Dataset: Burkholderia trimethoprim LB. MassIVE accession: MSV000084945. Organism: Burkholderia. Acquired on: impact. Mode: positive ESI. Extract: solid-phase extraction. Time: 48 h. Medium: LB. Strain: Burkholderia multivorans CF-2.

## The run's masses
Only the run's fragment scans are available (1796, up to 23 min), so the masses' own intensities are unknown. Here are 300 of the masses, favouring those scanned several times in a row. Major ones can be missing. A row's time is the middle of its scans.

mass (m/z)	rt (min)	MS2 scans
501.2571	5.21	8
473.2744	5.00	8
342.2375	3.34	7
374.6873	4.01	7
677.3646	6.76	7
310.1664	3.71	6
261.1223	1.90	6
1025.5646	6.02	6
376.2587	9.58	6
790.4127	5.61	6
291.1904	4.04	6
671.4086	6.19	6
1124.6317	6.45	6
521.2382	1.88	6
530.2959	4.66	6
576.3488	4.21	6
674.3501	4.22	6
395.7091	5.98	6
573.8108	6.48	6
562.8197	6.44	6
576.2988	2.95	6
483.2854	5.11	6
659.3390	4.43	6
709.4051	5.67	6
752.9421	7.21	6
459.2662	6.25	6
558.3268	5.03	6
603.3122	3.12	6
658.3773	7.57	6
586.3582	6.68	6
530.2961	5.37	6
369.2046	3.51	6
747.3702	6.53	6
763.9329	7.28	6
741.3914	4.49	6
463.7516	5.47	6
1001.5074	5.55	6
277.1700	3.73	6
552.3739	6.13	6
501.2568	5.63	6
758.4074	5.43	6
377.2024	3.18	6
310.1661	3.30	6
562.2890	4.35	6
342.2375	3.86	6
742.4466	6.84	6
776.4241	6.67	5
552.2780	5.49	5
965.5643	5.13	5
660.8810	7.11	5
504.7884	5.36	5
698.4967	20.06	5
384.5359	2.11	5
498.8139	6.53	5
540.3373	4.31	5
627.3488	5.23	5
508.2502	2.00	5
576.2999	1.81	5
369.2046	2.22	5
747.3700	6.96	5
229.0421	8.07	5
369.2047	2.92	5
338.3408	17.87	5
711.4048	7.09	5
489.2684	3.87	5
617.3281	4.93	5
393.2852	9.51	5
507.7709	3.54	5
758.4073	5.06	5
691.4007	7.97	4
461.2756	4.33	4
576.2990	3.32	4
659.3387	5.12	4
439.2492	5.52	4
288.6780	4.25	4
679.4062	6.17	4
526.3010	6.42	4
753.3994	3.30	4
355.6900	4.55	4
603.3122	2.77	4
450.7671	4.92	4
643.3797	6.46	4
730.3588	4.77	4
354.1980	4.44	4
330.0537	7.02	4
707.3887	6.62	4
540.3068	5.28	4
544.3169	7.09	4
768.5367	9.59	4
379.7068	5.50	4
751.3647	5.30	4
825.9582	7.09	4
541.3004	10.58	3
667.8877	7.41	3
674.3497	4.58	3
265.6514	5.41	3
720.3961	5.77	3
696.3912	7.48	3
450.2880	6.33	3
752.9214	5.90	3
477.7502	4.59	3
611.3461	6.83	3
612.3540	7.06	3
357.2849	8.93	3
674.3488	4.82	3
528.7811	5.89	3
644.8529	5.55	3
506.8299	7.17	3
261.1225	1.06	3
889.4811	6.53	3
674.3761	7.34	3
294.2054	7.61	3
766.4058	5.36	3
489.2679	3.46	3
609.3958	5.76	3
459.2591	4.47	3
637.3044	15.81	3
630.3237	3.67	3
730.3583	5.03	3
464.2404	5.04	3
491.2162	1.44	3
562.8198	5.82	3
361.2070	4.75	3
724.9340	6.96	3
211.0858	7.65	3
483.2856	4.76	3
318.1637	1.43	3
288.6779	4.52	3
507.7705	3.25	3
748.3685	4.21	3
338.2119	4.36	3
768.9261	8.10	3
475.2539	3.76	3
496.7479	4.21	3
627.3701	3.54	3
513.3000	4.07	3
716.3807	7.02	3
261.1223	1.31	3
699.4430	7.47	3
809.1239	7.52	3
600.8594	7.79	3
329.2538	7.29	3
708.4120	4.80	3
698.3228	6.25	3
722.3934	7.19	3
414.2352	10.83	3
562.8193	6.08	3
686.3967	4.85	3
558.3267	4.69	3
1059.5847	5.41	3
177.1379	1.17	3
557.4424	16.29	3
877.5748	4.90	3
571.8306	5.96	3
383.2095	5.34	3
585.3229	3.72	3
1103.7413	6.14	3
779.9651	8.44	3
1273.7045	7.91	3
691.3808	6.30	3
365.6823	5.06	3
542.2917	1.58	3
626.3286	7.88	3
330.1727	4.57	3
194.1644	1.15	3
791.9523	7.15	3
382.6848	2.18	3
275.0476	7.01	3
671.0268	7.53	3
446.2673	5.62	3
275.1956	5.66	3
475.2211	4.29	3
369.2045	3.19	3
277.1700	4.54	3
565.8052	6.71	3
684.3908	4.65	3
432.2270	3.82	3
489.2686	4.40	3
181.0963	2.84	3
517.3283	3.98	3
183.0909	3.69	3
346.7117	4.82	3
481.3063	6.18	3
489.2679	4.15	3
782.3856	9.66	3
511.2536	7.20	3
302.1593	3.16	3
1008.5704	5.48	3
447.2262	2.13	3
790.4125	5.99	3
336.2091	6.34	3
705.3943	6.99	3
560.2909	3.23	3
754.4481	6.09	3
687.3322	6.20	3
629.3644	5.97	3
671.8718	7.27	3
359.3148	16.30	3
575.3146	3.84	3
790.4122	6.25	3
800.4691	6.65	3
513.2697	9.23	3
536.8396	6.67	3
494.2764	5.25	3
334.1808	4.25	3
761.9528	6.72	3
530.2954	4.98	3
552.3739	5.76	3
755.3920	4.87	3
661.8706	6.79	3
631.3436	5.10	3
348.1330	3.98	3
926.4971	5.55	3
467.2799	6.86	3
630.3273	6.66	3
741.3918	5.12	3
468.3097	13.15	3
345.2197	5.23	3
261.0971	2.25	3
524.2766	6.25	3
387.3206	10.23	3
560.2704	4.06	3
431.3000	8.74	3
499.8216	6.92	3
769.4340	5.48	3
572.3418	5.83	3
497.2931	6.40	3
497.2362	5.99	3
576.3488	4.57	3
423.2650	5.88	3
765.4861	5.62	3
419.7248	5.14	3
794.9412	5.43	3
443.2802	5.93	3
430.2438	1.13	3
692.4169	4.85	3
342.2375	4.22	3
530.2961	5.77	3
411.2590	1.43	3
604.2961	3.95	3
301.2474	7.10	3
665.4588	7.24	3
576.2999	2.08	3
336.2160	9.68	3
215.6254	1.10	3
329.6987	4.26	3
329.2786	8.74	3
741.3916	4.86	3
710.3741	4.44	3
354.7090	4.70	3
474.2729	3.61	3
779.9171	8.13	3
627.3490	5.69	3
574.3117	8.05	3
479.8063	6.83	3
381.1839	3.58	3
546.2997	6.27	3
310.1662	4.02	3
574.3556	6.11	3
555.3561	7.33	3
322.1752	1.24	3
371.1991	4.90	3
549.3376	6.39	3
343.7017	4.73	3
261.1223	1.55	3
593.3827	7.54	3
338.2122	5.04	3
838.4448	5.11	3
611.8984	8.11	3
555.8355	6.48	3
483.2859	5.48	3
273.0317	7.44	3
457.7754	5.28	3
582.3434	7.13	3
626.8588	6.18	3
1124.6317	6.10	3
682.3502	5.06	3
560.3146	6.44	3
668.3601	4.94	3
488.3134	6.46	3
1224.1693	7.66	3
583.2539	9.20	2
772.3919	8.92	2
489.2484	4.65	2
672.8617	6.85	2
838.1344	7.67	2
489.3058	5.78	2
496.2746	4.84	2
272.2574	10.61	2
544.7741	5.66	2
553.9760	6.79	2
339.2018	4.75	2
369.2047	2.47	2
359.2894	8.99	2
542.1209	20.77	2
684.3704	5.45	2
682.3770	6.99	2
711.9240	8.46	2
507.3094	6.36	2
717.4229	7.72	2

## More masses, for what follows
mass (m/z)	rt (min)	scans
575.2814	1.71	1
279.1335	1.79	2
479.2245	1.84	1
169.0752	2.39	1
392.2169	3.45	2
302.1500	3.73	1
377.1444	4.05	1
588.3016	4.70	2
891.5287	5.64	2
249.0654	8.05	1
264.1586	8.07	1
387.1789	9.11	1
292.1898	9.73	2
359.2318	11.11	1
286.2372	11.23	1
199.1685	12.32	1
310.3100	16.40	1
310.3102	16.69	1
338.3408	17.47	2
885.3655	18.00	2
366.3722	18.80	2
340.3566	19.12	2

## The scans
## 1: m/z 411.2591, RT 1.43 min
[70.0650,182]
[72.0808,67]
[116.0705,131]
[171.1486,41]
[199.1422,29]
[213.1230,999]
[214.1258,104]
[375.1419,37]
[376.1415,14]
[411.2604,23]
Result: [M+H]+ of C20H34N4O5; probably CC(C)C(N)C(=O)NC(C(=O)N1CCCC1C(=O)N1CCCC1C(=O)O)C(C)C or a near isomer. Estimated probability 0.76.

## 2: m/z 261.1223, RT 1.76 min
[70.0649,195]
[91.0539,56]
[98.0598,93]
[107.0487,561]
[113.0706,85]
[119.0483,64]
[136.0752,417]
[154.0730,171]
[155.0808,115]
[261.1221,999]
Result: Fragments: 136.0752 C8H10NO+, 107.0487 C7H7O+, 70.0649 C4H8N+. C14H16N2O3, seen as [M+H]+. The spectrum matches cyclo(tyrosyl-prolyl), O=C1C(Cc2ccc(O)cc2)N=C(O)C2CCCN12 (MSI level 2). Compound class: Organic acids and derivatives > Carboxylic acids and derivatives.

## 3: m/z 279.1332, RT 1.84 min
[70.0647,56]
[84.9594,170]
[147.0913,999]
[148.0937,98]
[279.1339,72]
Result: Mass differences fit C5H8O4 to 147.0913. Likely alpha-ribazole, Cc1cc2ncn(C3OC(CO)C(O)C3O)c2cc1C (C14H18N2O4, [M+H]+). Estimated probability 0.81. Class: Nucleoside and nucleotide analogues.
Chance of each structure for C14H18N2O4 [M+H]+:
alpha-ribazole, Cc1cc2ncn(C3OC(CO)C(O)C3O)c2cc1C 0.81
other 0.19

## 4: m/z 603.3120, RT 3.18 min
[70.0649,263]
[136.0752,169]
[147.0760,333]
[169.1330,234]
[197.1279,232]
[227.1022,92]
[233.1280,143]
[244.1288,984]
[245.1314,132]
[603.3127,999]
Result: [M+H]+ of C29H42N6O8; probably CC(C)C(N)C(=O)N1CCCC1C(=O)NC(Cc1ccc(O)cc1)C(=O)N1CCCC1C(=O)NC(CCC(N)=O)C(=O)O or a near isomer. Estimated probability 0.79.

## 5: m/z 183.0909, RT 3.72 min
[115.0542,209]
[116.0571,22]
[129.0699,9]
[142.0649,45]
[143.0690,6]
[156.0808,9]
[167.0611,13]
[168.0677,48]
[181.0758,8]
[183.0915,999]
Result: Fragment formulas: 156.0808 C11H10N+, 142.0649 C10H8N+, 129.0699 C10H9+, 115.0542 C9H7+. [M+H]+ of C12H10N2: Harman, Cc1nccc2c1[nH]c1ccccc12. Estimated probability 0.93. Class: Harmala alkaloids.
Chance of each structure for C12H10N2 [M+H]+:
Harman, Cc1nccc2c1[nH]c1ccccc12 0.93
other 0.07

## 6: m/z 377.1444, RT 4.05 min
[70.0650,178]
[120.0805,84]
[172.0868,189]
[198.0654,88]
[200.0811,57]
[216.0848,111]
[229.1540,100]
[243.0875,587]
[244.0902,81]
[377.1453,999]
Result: Peaks explained: 243.0875 C12H11N4O2+, 200.0811 C11H10N3O+, 198.0654 C11H8N3O+, 172.0868 C10H10N3+, 70.0650 C4H8N+. Likely Riboflavin, Cc1cc2nc3c(=O)[nH]c(=O)nc-3n(CC(O)C(O)C(O)CO)c2cc1C (C17H20N4O6, [M+H]+). Estimated probability 0.81. Class: Pteridines and derivatives.
Chance of each structure for C17H20N4O6 [M+H]+:
Riboflavin, Cc1cc2nc3c(=O)[nH]c(=O)nc-3n(CC(O)C(O)C(O)CO)c2cc1C 0.81
Cc1cc2nc3[nH]c(=O)n(CC(O)C(O)C(O)CO)c(=O)c3nc2cc1C 0.03
Cc1cccc2c1nc1c(=O)n(C)c(=O)nc-1n2CC(O)C(O)C(O)CO 0.03
other 0.13

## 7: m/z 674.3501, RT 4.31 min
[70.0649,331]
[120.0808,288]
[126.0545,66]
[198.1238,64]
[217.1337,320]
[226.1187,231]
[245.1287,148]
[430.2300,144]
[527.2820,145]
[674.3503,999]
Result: [M+H]+ of C32H47N7O9; probably CC(C)C(NC(=O)C(CO)NC(=O)C(CCC(N)=O)NC(=O)C1CCCN1C(=O)C1CCCN1C(=O)C(N)Cc1ccccc1)C(=O)O or a near isomer. Estimated probability 0.77. Class: Polypeptides.

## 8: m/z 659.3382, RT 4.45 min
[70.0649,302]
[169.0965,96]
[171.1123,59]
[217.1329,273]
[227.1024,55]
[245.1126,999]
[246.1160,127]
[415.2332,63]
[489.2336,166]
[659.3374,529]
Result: [M+H]+ of C32H46N6O9; a weak lead is CC(NC(=O)C(N)C(C)C)C(=O)N1CCCC1C(=O)NC(Cc1ccccc1)C(=O)N1CCCC1C(=O)NC(CCC(=O)O)C(=O)O or something close to it. Estimated probability 0.52. Class: Carboxylic acids and derivatives.
Chance of each structure for C32H46N6O9 [M+H]+:
CC(NC(=O)C(N)C(C)C)C(=O)N1CCCC1C(=O)NC(Cc1ccccc1)C(=O)N1CCCC1C(=O)NC(CCC(=O)O)C(=O)O 0.39
other 0.61

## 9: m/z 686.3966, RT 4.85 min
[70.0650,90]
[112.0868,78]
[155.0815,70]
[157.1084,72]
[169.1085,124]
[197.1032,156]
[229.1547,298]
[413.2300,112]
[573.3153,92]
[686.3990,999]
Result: Peaks explained: 197.1032 C8H13N4O2+, 169.1085 C7H13N4O+, 112.0868 C5H10N3+, 70.0650 C4H8N+. [M+H]+ of C33H51N9O7; a weak lead is CCC(C)C(NC(=O)C1CCCN1C(=O)C(Cc1ccccc1)NC(=O)C1CCCN1C(=O)CNC(=O)C(N)CCCNC(=N)N)C(=O)O or something close to it. Estimated probability 0.68. Class: Polypeptides.

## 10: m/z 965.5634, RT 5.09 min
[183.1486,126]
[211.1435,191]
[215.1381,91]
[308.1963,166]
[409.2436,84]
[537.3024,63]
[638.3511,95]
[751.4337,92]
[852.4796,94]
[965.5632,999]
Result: [M+H]+ of C45H76N10O13; a weak lead is CCC(C)C(N)C(=O)N1CCCC1C(=O)N1CCCC1C(=O)NC(CC(C)C)C(=O)NC(C(=O)NC(CCC(N)=O)C(=O)NC(C(=O)N1CCCC1C(=O)NC(C(=O)O)C(C)C)C(C)O)C(C)O or something close to it. Estimated probability 0.52.

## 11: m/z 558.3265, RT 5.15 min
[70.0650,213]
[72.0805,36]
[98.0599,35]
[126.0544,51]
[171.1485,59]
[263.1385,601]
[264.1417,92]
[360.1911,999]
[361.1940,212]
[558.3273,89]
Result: Fragments: 360.1911 C19H26N3O4+, 263.1385 C14H19N2O3+, 70.0650 C4H8N+. [M+H]+ of C29H43N5O6; probably CC(C)C(N)C(=O)NC(C(=O)N1CCCC1C(=O)N1CCCC1C(=O)NC(Cc1ccccc1)C(=O)O)C(C)C or a near isomer. Estimated probability 0.79. Class: Polypeptides.

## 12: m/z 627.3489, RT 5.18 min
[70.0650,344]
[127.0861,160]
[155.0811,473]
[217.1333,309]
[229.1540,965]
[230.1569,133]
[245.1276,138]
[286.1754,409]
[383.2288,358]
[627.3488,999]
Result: [M+H]+ of C32H46N6O7; probably Isoleucine, L-prolyl-phenylalanyl-prolylglycyl-prolyl-, CCC(C)C(NC(=O)C1CCCN1C(=O)CNC(=O)C1CCCN1C(=O)C(Cc1ccccc1)NC(=O)C1CCCN1)C(=O)O or a near isomer. Estimated probability 0.73. Class: Polypeptides.

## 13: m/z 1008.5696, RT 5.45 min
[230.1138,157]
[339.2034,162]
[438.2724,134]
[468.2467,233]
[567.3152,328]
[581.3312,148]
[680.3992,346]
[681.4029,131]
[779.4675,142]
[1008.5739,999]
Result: [M+H]+ of C46H77N11O14; a weak lead is CCC(C)C(NC(=O)C(CCC(=O)O)NC(=O)C(CC(C)C)NC(=O)C(CCC(N)=O)NC(=O)C1CCCN1C(=O)C(N)C(C)C)C(=O)NC(C(=O)N1CCCC1C(=O)NC(CC(N)=O)C(=O)O)C(C)C or something close to it. Estimated probability 0.51.
Chance of each structure for C46H77N11O14 [M+H]+:
CCC(C)C(NC(=O)C(CCC(=O)O)NC(=O)C(CC(C)C)NC(=O)C(CCC(N)=O)NC(=O)C1CCCN1C(=O)C(N)C(C)C)C(=O)NC(C(=O)N1CCCC1C(=O)NC(CC(N)=O)C(=O)O)C(C)C 0.26
other 0.74

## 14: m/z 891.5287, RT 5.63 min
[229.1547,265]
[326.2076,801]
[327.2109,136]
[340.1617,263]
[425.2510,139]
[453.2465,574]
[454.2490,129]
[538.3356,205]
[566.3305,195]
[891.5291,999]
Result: [M+H]+ of C42H70N10O11; a weak lead is CCC(C)C(NC(=O)C(CC(N)=O)NC(=O)C(CCC(N)=O)NC(=O)C1CCCN1C(=O)C(N)CC(C)C)C(=O)N1CCCC1C(=O)N1CCCC1C(=O)NC(CC(C)C)C(=O)O or something close to it. Estimated probability 0.52.
Chance of each structure for C42H70N10O11 [M+H]+:
CCC(C)C(NC(=O)C(CC(N)=O)NC(=O)C(CCC(N)=O)NC(=O)C1CCCN1C(=O)C(N)CC(C)C)C(=O)N1CCCC1C(=O)N1CCCC1C(=O)NC(CC(C)C)C(=O)O 0.14
other 0.86

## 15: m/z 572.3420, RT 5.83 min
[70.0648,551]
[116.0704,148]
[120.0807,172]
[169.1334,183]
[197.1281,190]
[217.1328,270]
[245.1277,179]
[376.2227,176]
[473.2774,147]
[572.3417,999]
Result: [M+H]+ of C30H45N5O6; a weak lead is CC(C)CC(NC(=O)C(Cc1ccccc1)NC(=O)C1CCCN1C(=O)C1CCCN1C(=O)C(N)C(C)C)C(=O)O or something close to it. Estimated probability 0.59. Class: Polypeptides.

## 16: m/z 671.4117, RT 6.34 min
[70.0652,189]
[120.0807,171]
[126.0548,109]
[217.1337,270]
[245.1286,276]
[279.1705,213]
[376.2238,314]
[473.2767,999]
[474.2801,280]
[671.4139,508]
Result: [M+H]+ of C35H54N6O7; a weak lead is CC(C)CC(NC(=O)C(Cc1ccccc1)NC(=O)C1CCCN1C(=O)C1CCCN1C(=O)C(NC(=O)C(N)C(C)C)C(C)C)C(=O)O or something close to it. Estimated probability 0.58. Class: Polypeptides.

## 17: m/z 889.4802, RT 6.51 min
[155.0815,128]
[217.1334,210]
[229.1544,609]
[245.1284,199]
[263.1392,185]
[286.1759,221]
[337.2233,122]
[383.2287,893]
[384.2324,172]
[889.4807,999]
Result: [M+H]+ of C46H64N8O10; a weak lead is CCC(C)C(NC(=O)C1CCCN1C(=O)CNC(=O)C1CCCN1C(=O)C(Cc1ccccc1)NC(=O)C1CCCN1C(=O)C(Cc1ccc(O)cc1)NC(=O)C(N)C(C)C)C(=O)O or something close to it. Estimated probability 0.51. Class: Carboxylic acids and derivatives.
Chance of each structure for C46H64N8O10 [M+H]+:
CCC(C)C(NC(=O)C1CCCN1C(=O)CNC(=O)C1CCCN1C(=O)C(Cc1ccccc1)NC(=O)C1CCCN1C(=O)C(Cc1ccc(O)cc1)NC(=O)C(N)C(C)C)C(=O)O 0.37
CCC(C)C(NC(=O)C1CCCN1C(=O)CNC(=O)C1CCCN1C(=O)C(Cc1ccccc1)NC(=O)C1CCCN1C(=O)C(NC(=O)C(N)Cc1ccc(O)cc1)C(C)C)C(=O)O (in silico) 0.03
other 0.60

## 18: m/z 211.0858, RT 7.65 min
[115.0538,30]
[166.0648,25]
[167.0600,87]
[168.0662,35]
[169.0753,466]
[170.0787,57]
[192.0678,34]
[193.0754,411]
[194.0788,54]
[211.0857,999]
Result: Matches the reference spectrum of 1-acetyl beta carboline. Formula C13H10N2O, ion [M+H]+, structure c1(C(C)=O)nccc2c1[nH]c1ccccc12.

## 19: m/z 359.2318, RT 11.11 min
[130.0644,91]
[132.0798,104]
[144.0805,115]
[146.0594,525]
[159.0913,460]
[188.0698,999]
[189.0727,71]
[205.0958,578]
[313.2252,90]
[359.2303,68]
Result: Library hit: C10:0 N-Acyl Tryptophan; C21H30N2O3; [M+H]+; CCCCCCCCCC(=O)NC(Cc1c[nH]c2ccccc12)C(=O)O.

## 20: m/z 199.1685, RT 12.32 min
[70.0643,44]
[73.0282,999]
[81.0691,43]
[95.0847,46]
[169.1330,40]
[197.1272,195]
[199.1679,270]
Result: Assigned ions: 95.0847 C7H11+, 81.0691 C6H9+, 73.0282 C3H5O2+. Likely the lipid FA 12:1 (C12H22O2, [M+H]+). Estimated probability 0.85.

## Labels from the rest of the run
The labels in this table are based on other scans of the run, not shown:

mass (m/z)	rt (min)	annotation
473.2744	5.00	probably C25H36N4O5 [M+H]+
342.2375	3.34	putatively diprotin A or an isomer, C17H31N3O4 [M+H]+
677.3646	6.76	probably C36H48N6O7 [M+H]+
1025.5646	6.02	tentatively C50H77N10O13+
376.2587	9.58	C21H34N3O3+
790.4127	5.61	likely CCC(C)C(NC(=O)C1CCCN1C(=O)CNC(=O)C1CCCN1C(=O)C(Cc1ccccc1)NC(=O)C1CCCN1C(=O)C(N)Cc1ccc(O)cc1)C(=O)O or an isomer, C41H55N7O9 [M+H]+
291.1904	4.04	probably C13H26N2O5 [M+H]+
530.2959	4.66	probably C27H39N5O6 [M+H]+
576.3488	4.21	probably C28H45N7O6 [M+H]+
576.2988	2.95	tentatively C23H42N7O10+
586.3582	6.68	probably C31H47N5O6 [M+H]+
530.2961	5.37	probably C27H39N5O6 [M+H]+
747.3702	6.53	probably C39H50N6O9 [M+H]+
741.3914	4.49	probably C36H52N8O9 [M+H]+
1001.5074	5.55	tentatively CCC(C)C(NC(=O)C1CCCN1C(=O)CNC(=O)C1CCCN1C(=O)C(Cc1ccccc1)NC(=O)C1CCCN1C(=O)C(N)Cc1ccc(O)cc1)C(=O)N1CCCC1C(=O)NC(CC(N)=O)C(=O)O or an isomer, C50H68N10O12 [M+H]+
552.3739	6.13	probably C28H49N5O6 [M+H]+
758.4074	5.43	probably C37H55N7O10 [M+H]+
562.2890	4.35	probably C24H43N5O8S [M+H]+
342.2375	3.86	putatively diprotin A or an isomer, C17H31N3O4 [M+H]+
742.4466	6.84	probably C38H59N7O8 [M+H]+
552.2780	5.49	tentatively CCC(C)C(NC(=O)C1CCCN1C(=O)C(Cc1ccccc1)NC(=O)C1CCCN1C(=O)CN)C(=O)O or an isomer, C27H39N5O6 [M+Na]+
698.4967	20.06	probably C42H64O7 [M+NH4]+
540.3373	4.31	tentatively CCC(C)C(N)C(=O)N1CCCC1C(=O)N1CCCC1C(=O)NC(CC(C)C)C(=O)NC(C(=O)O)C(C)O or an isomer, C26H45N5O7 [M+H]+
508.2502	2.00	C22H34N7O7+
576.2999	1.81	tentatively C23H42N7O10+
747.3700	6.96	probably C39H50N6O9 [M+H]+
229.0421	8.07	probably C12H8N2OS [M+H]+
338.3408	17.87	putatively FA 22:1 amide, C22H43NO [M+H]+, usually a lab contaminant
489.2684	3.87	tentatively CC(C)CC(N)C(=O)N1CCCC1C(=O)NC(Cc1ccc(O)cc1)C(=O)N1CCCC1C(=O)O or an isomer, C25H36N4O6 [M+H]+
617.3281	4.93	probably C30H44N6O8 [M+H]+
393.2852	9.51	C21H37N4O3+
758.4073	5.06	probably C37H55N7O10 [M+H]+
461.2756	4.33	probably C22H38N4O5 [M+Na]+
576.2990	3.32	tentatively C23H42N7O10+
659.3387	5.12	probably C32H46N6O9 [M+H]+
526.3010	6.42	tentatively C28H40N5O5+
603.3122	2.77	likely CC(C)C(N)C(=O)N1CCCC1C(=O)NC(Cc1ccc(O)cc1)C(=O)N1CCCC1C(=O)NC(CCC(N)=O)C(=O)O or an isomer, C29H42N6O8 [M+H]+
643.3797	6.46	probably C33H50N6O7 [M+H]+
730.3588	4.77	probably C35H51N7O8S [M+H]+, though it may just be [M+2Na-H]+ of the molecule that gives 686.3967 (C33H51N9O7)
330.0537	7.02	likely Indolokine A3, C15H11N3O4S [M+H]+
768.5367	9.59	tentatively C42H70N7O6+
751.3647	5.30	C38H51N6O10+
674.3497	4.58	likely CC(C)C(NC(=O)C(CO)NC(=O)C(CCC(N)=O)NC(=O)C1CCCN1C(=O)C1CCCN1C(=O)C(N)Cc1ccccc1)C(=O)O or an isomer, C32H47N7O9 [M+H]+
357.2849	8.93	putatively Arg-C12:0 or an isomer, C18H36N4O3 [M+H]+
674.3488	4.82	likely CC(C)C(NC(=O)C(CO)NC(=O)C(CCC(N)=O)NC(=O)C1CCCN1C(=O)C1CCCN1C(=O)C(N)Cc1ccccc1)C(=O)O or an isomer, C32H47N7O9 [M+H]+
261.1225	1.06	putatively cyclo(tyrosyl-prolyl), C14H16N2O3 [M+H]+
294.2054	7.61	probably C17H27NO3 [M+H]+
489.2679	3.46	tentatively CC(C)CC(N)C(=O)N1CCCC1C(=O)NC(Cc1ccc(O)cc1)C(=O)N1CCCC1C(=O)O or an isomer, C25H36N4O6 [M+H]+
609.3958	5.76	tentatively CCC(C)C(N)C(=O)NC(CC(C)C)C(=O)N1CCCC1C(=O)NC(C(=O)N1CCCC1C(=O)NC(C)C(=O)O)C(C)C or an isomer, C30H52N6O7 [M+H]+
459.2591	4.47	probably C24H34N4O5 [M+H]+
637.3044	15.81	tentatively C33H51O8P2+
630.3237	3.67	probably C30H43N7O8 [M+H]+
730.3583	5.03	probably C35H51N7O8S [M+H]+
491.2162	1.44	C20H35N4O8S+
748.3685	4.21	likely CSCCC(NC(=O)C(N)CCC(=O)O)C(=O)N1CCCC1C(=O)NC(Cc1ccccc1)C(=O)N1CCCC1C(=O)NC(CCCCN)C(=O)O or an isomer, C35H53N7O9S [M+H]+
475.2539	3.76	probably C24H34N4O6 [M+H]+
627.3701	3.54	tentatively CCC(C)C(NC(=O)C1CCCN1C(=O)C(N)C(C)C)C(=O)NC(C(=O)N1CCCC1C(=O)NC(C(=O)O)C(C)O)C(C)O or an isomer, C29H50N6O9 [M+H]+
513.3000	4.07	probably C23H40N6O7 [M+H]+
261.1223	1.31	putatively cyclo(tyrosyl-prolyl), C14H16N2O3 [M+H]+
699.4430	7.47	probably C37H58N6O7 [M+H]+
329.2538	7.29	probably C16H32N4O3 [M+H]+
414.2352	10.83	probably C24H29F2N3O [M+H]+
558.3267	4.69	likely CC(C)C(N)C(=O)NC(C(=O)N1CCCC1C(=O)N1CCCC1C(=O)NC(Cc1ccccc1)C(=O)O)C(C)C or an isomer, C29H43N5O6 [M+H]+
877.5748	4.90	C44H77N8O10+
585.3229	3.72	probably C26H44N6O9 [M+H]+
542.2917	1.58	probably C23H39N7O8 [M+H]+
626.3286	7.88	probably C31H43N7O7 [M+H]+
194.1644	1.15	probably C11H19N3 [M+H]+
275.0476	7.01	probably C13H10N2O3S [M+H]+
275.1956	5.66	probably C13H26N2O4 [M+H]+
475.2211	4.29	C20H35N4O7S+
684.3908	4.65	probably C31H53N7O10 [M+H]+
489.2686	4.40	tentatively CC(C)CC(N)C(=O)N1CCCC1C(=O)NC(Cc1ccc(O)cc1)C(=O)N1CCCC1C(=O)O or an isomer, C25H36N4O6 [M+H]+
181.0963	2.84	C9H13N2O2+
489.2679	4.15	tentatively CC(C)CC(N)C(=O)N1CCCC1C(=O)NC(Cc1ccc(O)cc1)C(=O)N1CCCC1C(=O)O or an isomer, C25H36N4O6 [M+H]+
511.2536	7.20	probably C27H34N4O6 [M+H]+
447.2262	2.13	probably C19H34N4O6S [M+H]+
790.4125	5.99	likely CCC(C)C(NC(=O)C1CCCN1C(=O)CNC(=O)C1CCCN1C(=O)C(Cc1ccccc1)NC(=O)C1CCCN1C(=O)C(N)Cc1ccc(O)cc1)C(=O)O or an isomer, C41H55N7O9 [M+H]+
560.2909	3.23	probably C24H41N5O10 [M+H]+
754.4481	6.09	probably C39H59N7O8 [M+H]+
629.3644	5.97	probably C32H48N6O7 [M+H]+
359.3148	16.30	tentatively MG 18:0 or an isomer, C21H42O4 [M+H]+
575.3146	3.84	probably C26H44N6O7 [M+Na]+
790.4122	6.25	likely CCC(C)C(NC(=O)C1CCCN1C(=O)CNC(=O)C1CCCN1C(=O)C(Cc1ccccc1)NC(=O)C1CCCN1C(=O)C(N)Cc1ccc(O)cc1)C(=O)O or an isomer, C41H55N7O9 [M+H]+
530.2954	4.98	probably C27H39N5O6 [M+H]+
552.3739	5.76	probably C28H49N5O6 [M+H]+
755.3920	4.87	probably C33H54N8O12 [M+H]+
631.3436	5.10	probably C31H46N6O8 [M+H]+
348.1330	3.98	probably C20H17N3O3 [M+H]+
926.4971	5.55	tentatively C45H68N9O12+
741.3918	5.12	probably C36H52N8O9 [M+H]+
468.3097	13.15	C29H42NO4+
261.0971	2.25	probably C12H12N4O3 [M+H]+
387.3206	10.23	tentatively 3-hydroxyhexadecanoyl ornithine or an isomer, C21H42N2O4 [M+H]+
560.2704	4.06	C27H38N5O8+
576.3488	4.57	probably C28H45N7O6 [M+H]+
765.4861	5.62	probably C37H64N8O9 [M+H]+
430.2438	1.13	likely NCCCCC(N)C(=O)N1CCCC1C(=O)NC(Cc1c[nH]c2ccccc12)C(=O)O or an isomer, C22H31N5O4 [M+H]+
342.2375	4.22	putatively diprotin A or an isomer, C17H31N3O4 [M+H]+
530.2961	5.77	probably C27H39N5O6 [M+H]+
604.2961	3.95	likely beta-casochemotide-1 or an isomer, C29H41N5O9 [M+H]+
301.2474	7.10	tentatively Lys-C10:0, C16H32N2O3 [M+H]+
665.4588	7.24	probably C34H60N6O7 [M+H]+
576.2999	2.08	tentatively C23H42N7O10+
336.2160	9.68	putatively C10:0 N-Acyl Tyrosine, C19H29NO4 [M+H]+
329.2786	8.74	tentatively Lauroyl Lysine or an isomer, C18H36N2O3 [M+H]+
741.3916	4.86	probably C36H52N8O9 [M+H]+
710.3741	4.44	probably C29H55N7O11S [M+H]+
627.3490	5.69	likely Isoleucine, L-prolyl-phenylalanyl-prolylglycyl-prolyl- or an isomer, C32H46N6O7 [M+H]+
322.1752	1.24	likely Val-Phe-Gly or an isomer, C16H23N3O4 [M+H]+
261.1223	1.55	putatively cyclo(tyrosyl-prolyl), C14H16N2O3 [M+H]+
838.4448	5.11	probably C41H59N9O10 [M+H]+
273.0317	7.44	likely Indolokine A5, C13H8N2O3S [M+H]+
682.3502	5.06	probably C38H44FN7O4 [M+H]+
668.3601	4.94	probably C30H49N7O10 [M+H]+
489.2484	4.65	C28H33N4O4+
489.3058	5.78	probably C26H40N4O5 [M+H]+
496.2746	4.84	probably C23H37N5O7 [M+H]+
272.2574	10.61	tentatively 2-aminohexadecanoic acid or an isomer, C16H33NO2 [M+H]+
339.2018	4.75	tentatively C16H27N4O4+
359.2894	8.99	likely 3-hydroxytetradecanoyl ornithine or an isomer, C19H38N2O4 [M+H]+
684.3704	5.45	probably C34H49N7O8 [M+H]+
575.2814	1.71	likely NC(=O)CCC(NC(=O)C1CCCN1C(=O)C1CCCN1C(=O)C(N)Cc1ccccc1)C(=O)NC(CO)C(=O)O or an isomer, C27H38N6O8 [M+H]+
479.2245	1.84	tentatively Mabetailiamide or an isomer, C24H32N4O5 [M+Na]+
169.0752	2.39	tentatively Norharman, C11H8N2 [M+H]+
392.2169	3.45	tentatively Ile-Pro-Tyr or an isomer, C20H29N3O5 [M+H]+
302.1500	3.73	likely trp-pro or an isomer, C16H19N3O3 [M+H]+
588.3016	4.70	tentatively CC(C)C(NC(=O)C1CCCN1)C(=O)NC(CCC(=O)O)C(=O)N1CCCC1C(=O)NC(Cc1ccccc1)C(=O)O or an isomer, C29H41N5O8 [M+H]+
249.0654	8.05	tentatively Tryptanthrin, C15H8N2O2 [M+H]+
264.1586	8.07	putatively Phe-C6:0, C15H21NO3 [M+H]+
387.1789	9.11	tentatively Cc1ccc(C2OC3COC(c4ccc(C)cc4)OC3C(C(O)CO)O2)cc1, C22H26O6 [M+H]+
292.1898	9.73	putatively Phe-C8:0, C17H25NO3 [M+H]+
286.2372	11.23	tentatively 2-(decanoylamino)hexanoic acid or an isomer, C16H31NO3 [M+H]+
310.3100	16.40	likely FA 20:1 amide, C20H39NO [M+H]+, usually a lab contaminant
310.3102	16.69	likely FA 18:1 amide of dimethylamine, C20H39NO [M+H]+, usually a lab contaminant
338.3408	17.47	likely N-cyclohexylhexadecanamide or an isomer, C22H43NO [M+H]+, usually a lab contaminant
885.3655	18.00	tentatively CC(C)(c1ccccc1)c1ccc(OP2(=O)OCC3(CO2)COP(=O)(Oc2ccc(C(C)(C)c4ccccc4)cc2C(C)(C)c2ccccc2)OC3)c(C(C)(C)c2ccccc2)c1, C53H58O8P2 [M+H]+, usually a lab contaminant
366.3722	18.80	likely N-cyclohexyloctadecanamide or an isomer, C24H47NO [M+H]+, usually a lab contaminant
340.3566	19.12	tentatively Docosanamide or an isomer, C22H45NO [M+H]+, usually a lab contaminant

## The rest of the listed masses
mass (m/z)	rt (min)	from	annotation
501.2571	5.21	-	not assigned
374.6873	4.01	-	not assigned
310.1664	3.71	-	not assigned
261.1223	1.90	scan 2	putatively cyclo(tyrosyl-prolyl), C14H16N2O3 [M+H]+
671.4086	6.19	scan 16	tentatively CC(C)CC(NC(=O)C(Cc1ccccc1)NC(=O)C1CCCN1C(=O)C1CCCN1C(=O)C(NC(=O)C(N)C(C)C)C(C)C)C(=O)O or an isomer, C35H54N6O7 [M+H]+
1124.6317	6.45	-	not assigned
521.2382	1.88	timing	probably [2M+H]+ of the molecule that gives 261.1223 (putatively cyclo(tyrosyl-prolyl))
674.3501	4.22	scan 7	likely CC(C)C(NC(=O)C(CO)NC(=O)C(CCC(N)=O)NC(=O)C1CCCN1C(=O)C1CCCN1C(=O)C(N)Cc1ccccc1)C(=O)O or an isomer, C32H47N7O9 [M+H]+
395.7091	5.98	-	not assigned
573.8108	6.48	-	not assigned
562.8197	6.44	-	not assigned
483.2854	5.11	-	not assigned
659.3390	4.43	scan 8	tentatively CC(NC(=O)C(N)C(C)C)C(=O)N1CCCC1C(=O)NC(Cc1ccccc1)C(=O)N1CCCC1C(=O)NC(CCC(=O)O)C(=O)O or an isomer, C32H46N6O9 [M+H]+
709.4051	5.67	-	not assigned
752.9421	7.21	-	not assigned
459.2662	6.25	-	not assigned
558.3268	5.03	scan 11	likely CC(C)C(N)C(=O)NC(C(=O)N1CCCC1C(=O)N1CCCC1C(=O)NC(Cc1ccccc1)C(=O)O)C(C)C or an isomer, C29H43N5O6 [M+H]+
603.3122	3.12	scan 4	likely CC(C)C(N)C(=O)N1CCCC1C(=O)NC(Cc1ccc(O)cc1)C(=O)N1CCCC1C(=O)NC(CCC(N)=O)C(=O)O or an isomer, C29H42N6O8 [M+H]+
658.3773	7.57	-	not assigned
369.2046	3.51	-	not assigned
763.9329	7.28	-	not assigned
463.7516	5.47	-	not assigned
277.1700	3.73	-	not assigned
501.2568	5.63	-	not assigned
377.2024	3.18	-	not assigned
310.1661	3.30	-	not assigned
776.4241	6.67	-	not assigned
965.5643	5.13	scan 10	tentatively CCC(C)C(N)C(=O)N1CCCC1C(=O)N1CCCC1C(=O)NC(CC(C)C)C(=O)NC(C(=O)NC(CCC(N)=O)C(=O)NC(C(=O)N1CCCC1C(=O)NC(C(=O)O)C(C)C)C(C)O)C(C)O or an isomer, C45H76N10O13 [M+H]+
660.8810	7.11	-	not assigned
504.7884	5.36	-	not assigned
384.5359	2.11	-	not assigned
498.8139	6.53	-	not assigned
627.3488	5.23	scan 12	likely Isoleucine, L-prolyl-phenylalanyl-prolylglycyl-prolyl- or an isomer, C32H46N6O7 [M+H]+
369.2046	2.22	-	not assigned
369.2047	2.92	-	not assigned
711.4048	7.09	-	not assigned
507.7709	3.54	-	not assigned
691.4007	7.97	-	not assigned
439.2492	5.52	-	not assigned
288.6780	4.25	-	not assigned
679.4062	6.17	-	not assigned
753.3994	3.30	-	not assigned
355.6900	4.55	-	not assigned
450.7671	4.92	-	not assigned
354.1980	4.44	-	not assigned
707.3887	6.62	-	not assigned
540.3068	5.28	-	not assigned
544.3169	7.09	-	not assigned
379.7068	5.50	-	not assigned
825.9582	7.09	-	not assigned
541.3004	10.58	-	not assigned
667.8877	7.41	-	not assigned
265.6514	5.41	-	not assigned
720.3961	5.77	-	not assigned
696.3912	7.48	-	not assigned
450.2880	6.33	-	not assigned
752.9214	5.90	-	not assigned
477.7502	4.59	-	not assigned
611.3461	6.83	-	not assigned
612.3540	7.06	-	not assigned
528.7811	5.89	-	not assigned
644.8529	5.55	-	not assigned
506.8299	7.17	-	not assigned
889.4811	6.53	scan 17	tentatively CCC(C)C(NC(=O)C1CCCN1C(=O)CNC(=O)C1CCCN1C(=O)C(Cc1ccccc1)NC(=O)C1CCCN1C(=O)C(Cc1ccc(O)cc1)NC(=O)C(N)C(C)C)C(=O)O or an isomer, C46H64N8O10 [M+H]+
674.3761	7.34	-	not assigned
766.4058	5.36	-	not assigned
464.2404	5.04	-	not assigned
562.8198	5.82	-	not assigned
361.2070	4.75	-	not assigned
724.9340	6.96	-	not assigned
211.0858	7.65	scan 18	putatively 1-acetyl beta carboline, C13H10N2O [M+H]+
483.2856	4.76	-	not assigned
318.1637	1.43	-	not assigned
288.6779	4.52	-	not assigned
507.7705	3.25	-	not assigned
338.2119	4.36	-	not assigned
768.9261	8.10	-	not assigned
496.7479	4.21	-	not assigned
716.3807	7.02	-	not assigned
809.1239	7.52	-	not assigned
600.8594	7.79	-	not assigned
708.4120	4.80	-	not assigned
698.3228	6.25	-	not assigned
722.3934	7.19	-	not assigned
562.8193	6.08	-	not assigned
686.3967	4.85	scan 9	tentatively CCC(C)C(NC(=O)C1CCCN1C(=O)C(Cc1ccccc1)NC(=O)C1CCCN1C(=O)CNC(=O)C(N)CCCNC(=N)N)C(=O)O or an isomer, C33H51N9O7 [M+H]+
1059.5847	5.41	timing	probably [2M+H]+ of the molecule that gives 552.2780 (C27H39N5O6)
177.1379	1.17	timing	probably [M+H-NH3]+ of the molecule that gives 194.1644 (C11H19N3)
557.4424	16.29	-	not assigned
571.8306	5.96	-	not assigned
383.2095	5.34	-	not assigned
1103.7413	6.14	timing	probably [2M+H]+ of the molecule that gives 552.3739 (C28H49N5O6)
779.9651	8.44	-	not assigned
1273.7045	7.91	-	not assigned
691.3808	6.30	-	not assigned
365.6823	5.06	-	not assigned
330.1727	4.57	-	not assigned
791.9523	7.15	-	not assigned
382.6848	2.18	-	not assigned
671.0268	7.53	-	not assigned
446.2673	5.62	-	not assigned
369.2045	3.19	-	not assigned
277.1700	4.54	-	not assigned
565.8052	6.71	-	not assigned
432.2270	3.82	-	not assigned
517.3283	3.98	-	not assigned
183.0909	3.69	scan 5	Harman, C12H10N2 [M+H]+
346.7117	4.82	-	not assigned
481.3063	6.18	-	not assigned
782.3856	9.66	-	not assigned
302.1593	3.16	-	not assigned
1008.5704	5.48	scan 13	tentatively CCC(C)C(NC(=O)C(CCC(=O)O)NC(=O)C(CC(C)C)NC(=O)C(CCC(N)=O)NC(=O)C1CCCN1C(=O)C(N)C(C)C)C(=O)NC(C(=O)N1CCCC1C(=O)NC(CC(N)=O)C(=O)O)C(C)C or an isomer, C46H77N11O14 [M+H]+
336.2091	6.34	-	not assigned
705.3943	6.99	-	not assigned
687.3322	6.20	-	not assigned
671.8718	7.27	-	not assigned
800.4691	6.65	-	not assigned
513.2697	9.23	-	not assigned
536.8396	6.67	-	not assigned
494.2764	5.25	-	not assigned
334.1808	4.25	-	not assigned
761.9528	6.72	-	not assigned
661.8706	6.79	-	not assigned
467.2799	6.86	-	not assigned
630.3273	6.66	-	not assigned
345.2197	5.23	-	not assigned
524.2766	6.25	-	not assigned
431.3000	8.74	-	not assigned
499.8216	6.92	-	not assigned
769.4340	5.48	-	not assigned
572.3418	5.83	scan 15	tentatively CC(C)CC(NC(=O)C(Cc1ccccc1)NC(=O)C1CCCN1C(=O)C1CCCN1C(=O)C(N)C(C)C)C(=O)O or an isomer, C30H45N5O6 [M+H]+
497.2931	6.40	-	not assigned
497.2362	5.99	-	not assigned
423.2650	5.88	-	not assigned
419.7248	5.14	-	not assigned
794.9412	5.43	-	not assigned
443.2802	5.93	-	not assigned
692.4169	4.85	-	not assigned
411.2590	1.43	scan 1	likely CC(C)C(N)C(=O)NC(C(=O)N1CCCC1C(=O)N1CCCC1C(=O)O)C(C)C or an isomer, C20H34N4O5 [M+H]+
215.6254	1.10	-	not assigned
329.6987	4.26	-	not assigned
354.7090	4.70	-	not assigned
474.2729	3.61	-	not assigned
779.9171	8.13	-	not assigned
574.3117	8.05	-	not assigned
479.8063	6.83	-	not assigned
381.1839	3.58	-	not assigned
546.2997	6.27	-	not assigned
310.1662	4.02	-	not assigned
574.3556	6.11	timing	probably [M+Na]+ of the molecule that gives 552.3739 (C28H49N5O6)
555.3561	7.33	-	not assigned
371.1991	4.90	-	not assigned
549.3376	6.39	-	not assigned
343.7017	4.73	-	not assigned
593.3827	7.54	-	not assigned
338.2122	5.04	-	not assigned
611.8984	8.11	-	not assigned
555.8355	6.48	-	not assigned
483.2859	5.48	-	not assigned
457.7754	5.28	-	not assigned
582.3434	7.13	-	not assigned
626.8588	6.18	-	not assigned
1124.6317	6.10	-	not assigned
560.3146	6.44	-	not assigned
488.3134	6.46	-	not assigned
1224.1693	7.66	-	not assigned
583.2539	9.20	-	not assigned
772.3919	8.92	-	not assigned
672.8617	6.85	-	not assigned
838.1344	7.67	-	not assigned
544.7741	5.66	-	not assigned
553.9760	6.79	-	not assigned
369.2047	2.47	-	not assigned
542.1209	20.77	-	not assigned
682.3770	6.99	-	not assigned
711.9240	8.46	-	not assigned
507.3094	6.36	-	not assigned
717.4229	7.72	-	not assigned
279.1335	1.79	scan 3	likely alpha-ribazole, C14H18N2O4 [M+H]+
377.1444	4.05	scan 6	likely Riboflavin, C17H20N4O6 [M+H]+
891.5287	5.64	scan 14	tentatively CCC(C)C(NC(=O)C(CC(N)=O)NC(=O)C(CCC(N)=O)NC(=O)C1CCCN1C(=O)C(N)CC(C)C)C(=O)N1CCCC1C(=O)N1CCCC1C(=O)NC(CC(C)C)C(=O)O or an isomer, C42H70N10O11 [M+H]+
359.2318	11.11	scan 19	putatively C10:0 N-Acyl Tryptophan, C21H30N2O3 [M+H]+
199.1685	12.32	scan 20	likely FA 12:1, C12H22O2 [M+H]+

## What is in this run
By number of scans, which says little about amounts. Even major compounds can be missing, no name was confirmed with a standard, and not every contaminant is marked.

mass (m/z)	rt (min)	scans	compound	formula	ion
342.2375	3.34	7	putatively diprotin A or an isomer	C17H31N3O4	[M+H]+
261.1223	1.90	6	putatively cyclo(tyrosyl-prolyl)	C14H16N2O3	[M+H]+
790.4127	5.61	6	likely CCC(C)C(NC(=O)C1CCCN1C(=O)CNC(=O)C1CCCN1C(=O)C(Cc1ccccc1)NC(=O)C1CCCN1C(=O)C(N)Cc1ccc(O)cc1)C(=O)O or an isomer	C41H55N7O9	[M+H]+
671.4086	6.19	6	tentatively CC(C)CC(NC(=O)C(Cc1ccccc1)NC(=O)C1CCCN1C(=O)C1CCCN1C(=O)C(NC(=O)C(N)C(C)C)C(C)C)C(=O)O or an isomer	C35H54N6O7	[M+H]+
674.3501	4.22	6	likely CC(C)C(NC(=O)C(CO)NC(=O)C(CCC(N)=O)NC(=O)C1CCCN1C(=O)C1CCCN1C(=O)C(N)Cc1ccccc1)C(=O)O or an isomer	C32H47N7O9	[M+H]+
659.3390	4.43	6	tentatively CC(NC(=O)C(N)C(C)C)C(=O)N1CCCC1C(=O)NC(Cc1ccccc1)C(=O)N1CCCC1C(=O)NC(CCC(=O)O)C(=O)O or an isomer	C32H46N6O9	[M+H]+
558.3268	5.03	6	likely CC(C)C(N)C(=O)NC(C(=O)N1CCCC1C(=O)N1CCCC1C(=O)NC(Cc1ccccc1)C(=O)O)C(C)C or an isomer	C29H43N5O6	[M+H]+
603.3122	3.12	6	likely CC(C)C(N)C(=O)N1CCCC1C(=O)NC(Cc1ccc(O)cc1)C(=O)N1CCCC1C(=O)NC(CCC(N)=O)C(=O)O or an isomer	C29H42N6O8	[M+H]+
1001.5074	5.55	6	tentatively CCC(C)C(NC(=O)C1CCCN1C(=O)CNC(=O)C1CCCN1C(=O)C(Cc1ccccc1)NC(=O)C1CCCN1C(=O)C(N)Cc1ccc(O)cc1)C(=O)N1CCCC1C(=O)NC(CC(N)=O)C(=O)O or an isomer	C50H68N10O12	[M+H]+
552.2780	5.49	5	tentatively CCC(C)C(NC(=O)C1CCCN1C(=O)C(Cc1ccccc1)NC(=O)C1CCCN1C(=O)CN)C(=O)O or an isomer	C27H39N5O6	[M+Na]+
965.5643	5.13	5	tentatively CCC(C)C(N)C(=O)N1CCCC1C(=O)N1CCCC1C(=O)NC(CC(C)C)C(=O)NC(C(=O)NC(CCC(N)=O)C(=O)NC(C(=O)N1CCCC1C(=O)NC(C(=O)O)C(C)C)C(C)O)C(C)O or an isomer	C45H76N10O13	[M+H]+
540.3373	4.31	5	tentatively CCC(C)C(N)C(=O)N1CCCC1C(=O)N1CCCC1C(=O)NC(CC(C)C)C(=O)NC(C(=O)O)C(C)O or an isomer	C26H45N5O7	[M+H]+
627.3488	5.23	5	likely Isoleucine, L-prolyl-phenylalanyl-prolylglycyl-prolyl- or an isomer	C32H46N6O7	[M+H]+
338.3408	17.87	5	putatively FA 22:1 amide, usually a lab contaminant	C22H43NO	[M+H]+
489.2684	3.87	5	tentatively CC(C)CC(N)C(=O)N1CCCC1C(=O)NC(Cc1ccc(O)cc1)C(=O)N1CCCC1C(=O)O or an isomer	C25H36N4O6	[M+H]+
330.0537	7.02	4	likely Indolokine A3	C15H11N3O4S	[M+H]+
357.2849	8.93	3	putatively Arg-C12:0 or an isomer	C18H36N4O3	[M+H]+
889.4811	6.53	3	tentatively CCC(C)C(NC(=O)C1CCCN1C(=O)CNC(=O)C1CCCN1C(=O)C(Cc1ccccc1)NC(=O)C1CCCN1C(=O)C(Cc1ccc(O)cc1)NC(=O)C(N)C(C)C)C(=O)O or an isomer	C46H64N8O10	[M+H]+
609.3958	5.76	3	tentatively CCC(C)C(N)C(=O)NC(CC(C)C)C(=O)N1CCCC1C(=O)NC(C(=O)N1CCCC1C(=O)NC(C)C(=O)O)C(C)C or an isomer	C30H52N6O7	[M+H]+
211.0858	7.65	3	putatively 1-acetyl beta carboline	C13H10N2O	[M+H]+
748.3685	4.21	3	likely CSCCC(NC(=O)C(N)CCC(=O)O)C(=O)N1CCCC1C(=O)NC(Cc1ccccc1)C(=O)N1CCCC1C(=O)NC(CCCCN)C(=O)O or an isomer	C35H53N7O9S	[M+H]+
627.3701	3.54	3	tentatively CCC(C)C(NC(=O)C1CCCN1C(=O)C(N)C(C)C)C(=O)NC(C(=O)N1CCCC1C(=O)NC(C(=O)O)C(C)O)C(C)O or an isomer	C29H50N6O9	[M+H]+
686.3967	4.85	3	tentatively CCC(C)C(NC(=O)C1CCCN1C(=O)C(Cc1ccccc1)NC(=O)C1CCCN1C(=O)CNC(=O)C(N)CCCNC(=N)N)C(=O)O or an isomer	C33H51N9O7	[M+H]+
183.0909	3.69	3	Harman	C12H10N2	[M+H]+
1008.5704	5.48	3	tentatively CCC(C)C(NC(=O)C(CCC(=O)O)NC(=O)C(CC(C)C)NC(=O)C(CCC(N)=O)NC(=O)C1CCCN1C(=O)C(N)C(C)C)C(=O)NC(C(=O)N1CCCC1C(=O)NC(CC(N)=O)C(=O)O)C(C)C or an isomer	C46H77N11O14	[M+H]+
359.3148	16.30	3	tentatively MG 18:0 or an isomer	C21H42O4	[M+H]+
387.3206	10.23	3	tentatively 3-hydroxyhexadecanoyl ornithine or an isomer	C21H42N2O4	[M+H]+
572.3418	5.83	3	tentatively CC(C)CC(NC(=O)C(Cc1ccccc1)NC(=O)C1CCCN1C(=O)C1CCCN1C(=O)C(N)C(C)C)C(=O)O or an isomer	C30H45N5O6	[M+H]+
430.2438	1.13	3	likely NCCCCC(N)C(=O)N1CCCC1C(=O)NC(Cc1c[nH]c2ccccc12)C(=O)O or an isomer	C22H31N5O4	[M+H]+
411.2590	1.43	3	likely CC(C)C(N)C(=O)NC(C(=O)N1CCCC1C(=O)N1CCCC1C(=O)O)C(C)C or an isomer	C20H34N4O5	[M+H]+
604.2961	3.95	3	likely beta-casochemotide-1 or an isomer	C29H41N5O9	[M+H]+
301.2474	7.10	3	tentatively Lys-C10:0	C16H32N2O3	[M+H]+
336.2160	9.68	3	putatively C10:0 N-Acyl Tyrosine	C19H29NO4	[M+H]+
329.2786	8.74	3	tentatively Lauroyl Lysine or an isomer	C18H36N2O3	[M+H]+
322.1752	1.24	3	likely Val-Phe-Gly or an isomer	C16H23N3O4	[M+H]+
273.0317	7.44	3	likely Indolokine A5	C13H8N2O3S	[M+H]+
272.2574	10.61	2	tentatively 2-aminohexadecanoic acid or an isomer	C16H33NO2	[M+H]+
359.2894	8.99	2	likely 3-hydroxytetradecanoyl ornithine or an isomer	C19H38N2O4	[M+H]+
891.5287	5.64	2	tentatively CCC(C)C(NC(=O)C(CC(N)=O)NC(=O)C(CCC(N)=O)NC(=O)C1CCCN1C(=O)C(N)CC(C)C)C(=O)N1CCCC1C(=O)N1CCCC1C(=O)NC(CC(C)C)C(=O)O or an isomer	C42H70N10O11	[M+H]+
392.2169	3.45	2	tentatively Ile-Pro-Tyr or an isomer	C20H29N3O5	[M+H]+
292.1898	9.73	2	putatively Phe-C8:0	C17H25NO3	[M+H]+
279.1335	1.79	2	likely alpha-ribazole	C14H18N2O4	[M+H]+
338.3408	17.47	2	likely N-cyclohexylhexadecanamide or an isomer, usually a lab contaminant	C22H43NO	[M+H]+
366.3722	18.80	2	likely N-cyclohexyloctadecanamide or an isomer, usually a lab contaminant	C24H47NO	[M+H]+
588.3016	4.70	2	tentatively CC(C)C(NC(=O)C1CCCN1)C(=O)NC(CCC(=O)O)C(=O)N1CCCC1C(=O)NC(Cc1ccccc1)C(=O)O or an isomer	C29H41N5O8	[M+H]+
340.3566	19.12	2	tentatively Docosanamide or an isomer, usually a lab contaminant	C22H45NO	[M+H]+
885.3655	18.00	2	tentatively CC(C)(c1ccccc1)c1ccc(OP2(=O)OCC3(CO2)COP(=O)(Oc2ccc(C(C)(C)c4ccccc4)cc2C(C)(C)c2ccccc2)OC3)c(C(C)(C)c2ccccc2)c1, usually a lab contaminant	C53H58O8P2	[M+H]+
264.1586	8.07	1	putatively Phe-C6:0	C15H21NO3	[M+H]+
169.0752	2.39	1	tentatively Norharman	C11H8N2	[M+H]+
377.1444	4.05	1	likely Riboflavin	C17H20N4O6	[M+H]+
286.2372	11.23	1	tentatively 2-(decanoylamino)hexanoic acid or an isomer	C16H31NO3	[M+H]+
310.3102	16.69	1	likely FA 18:1 amide of dimethylamine, usually a lab contaminant	C20H39NO	[M+H]+
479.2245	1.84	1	tentatively Mabetailiamide or an isomer	C24H32N4O5	[M+Na]+
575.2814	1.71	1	likely NC(=O)CCC(NC(=O)C1CCCN1C(=O)C1CCCN1C(=O)C(N)Cc1ccccc1)C(=O)NC(CO)C(=O)O or an isomer	C27H38N6O8	[M+H]+
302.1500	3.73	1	likely trp-pro or an isomer	C16H19N3O3	[M+H]+
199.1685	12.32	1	likely FA 12:1	C12H22O2	[M+H]+
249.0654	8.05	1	tentatively Tryptanthrin	C15H8N2O2	[M+H]+
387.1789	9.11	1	tentatively Cc1ccc(C2OC3COC(c4ccc(C)cc4)OC3C(C(O)CO)O2)cc1	C22H26O6	[M+H]+
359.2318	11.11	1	putatively C10:0 N-Acyl Tryptophan	C21H30N2O3	[M+H]+
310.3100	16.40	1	likely FA 20:1 amide, usually a lab contaminant	C20H39NO	[M+H]+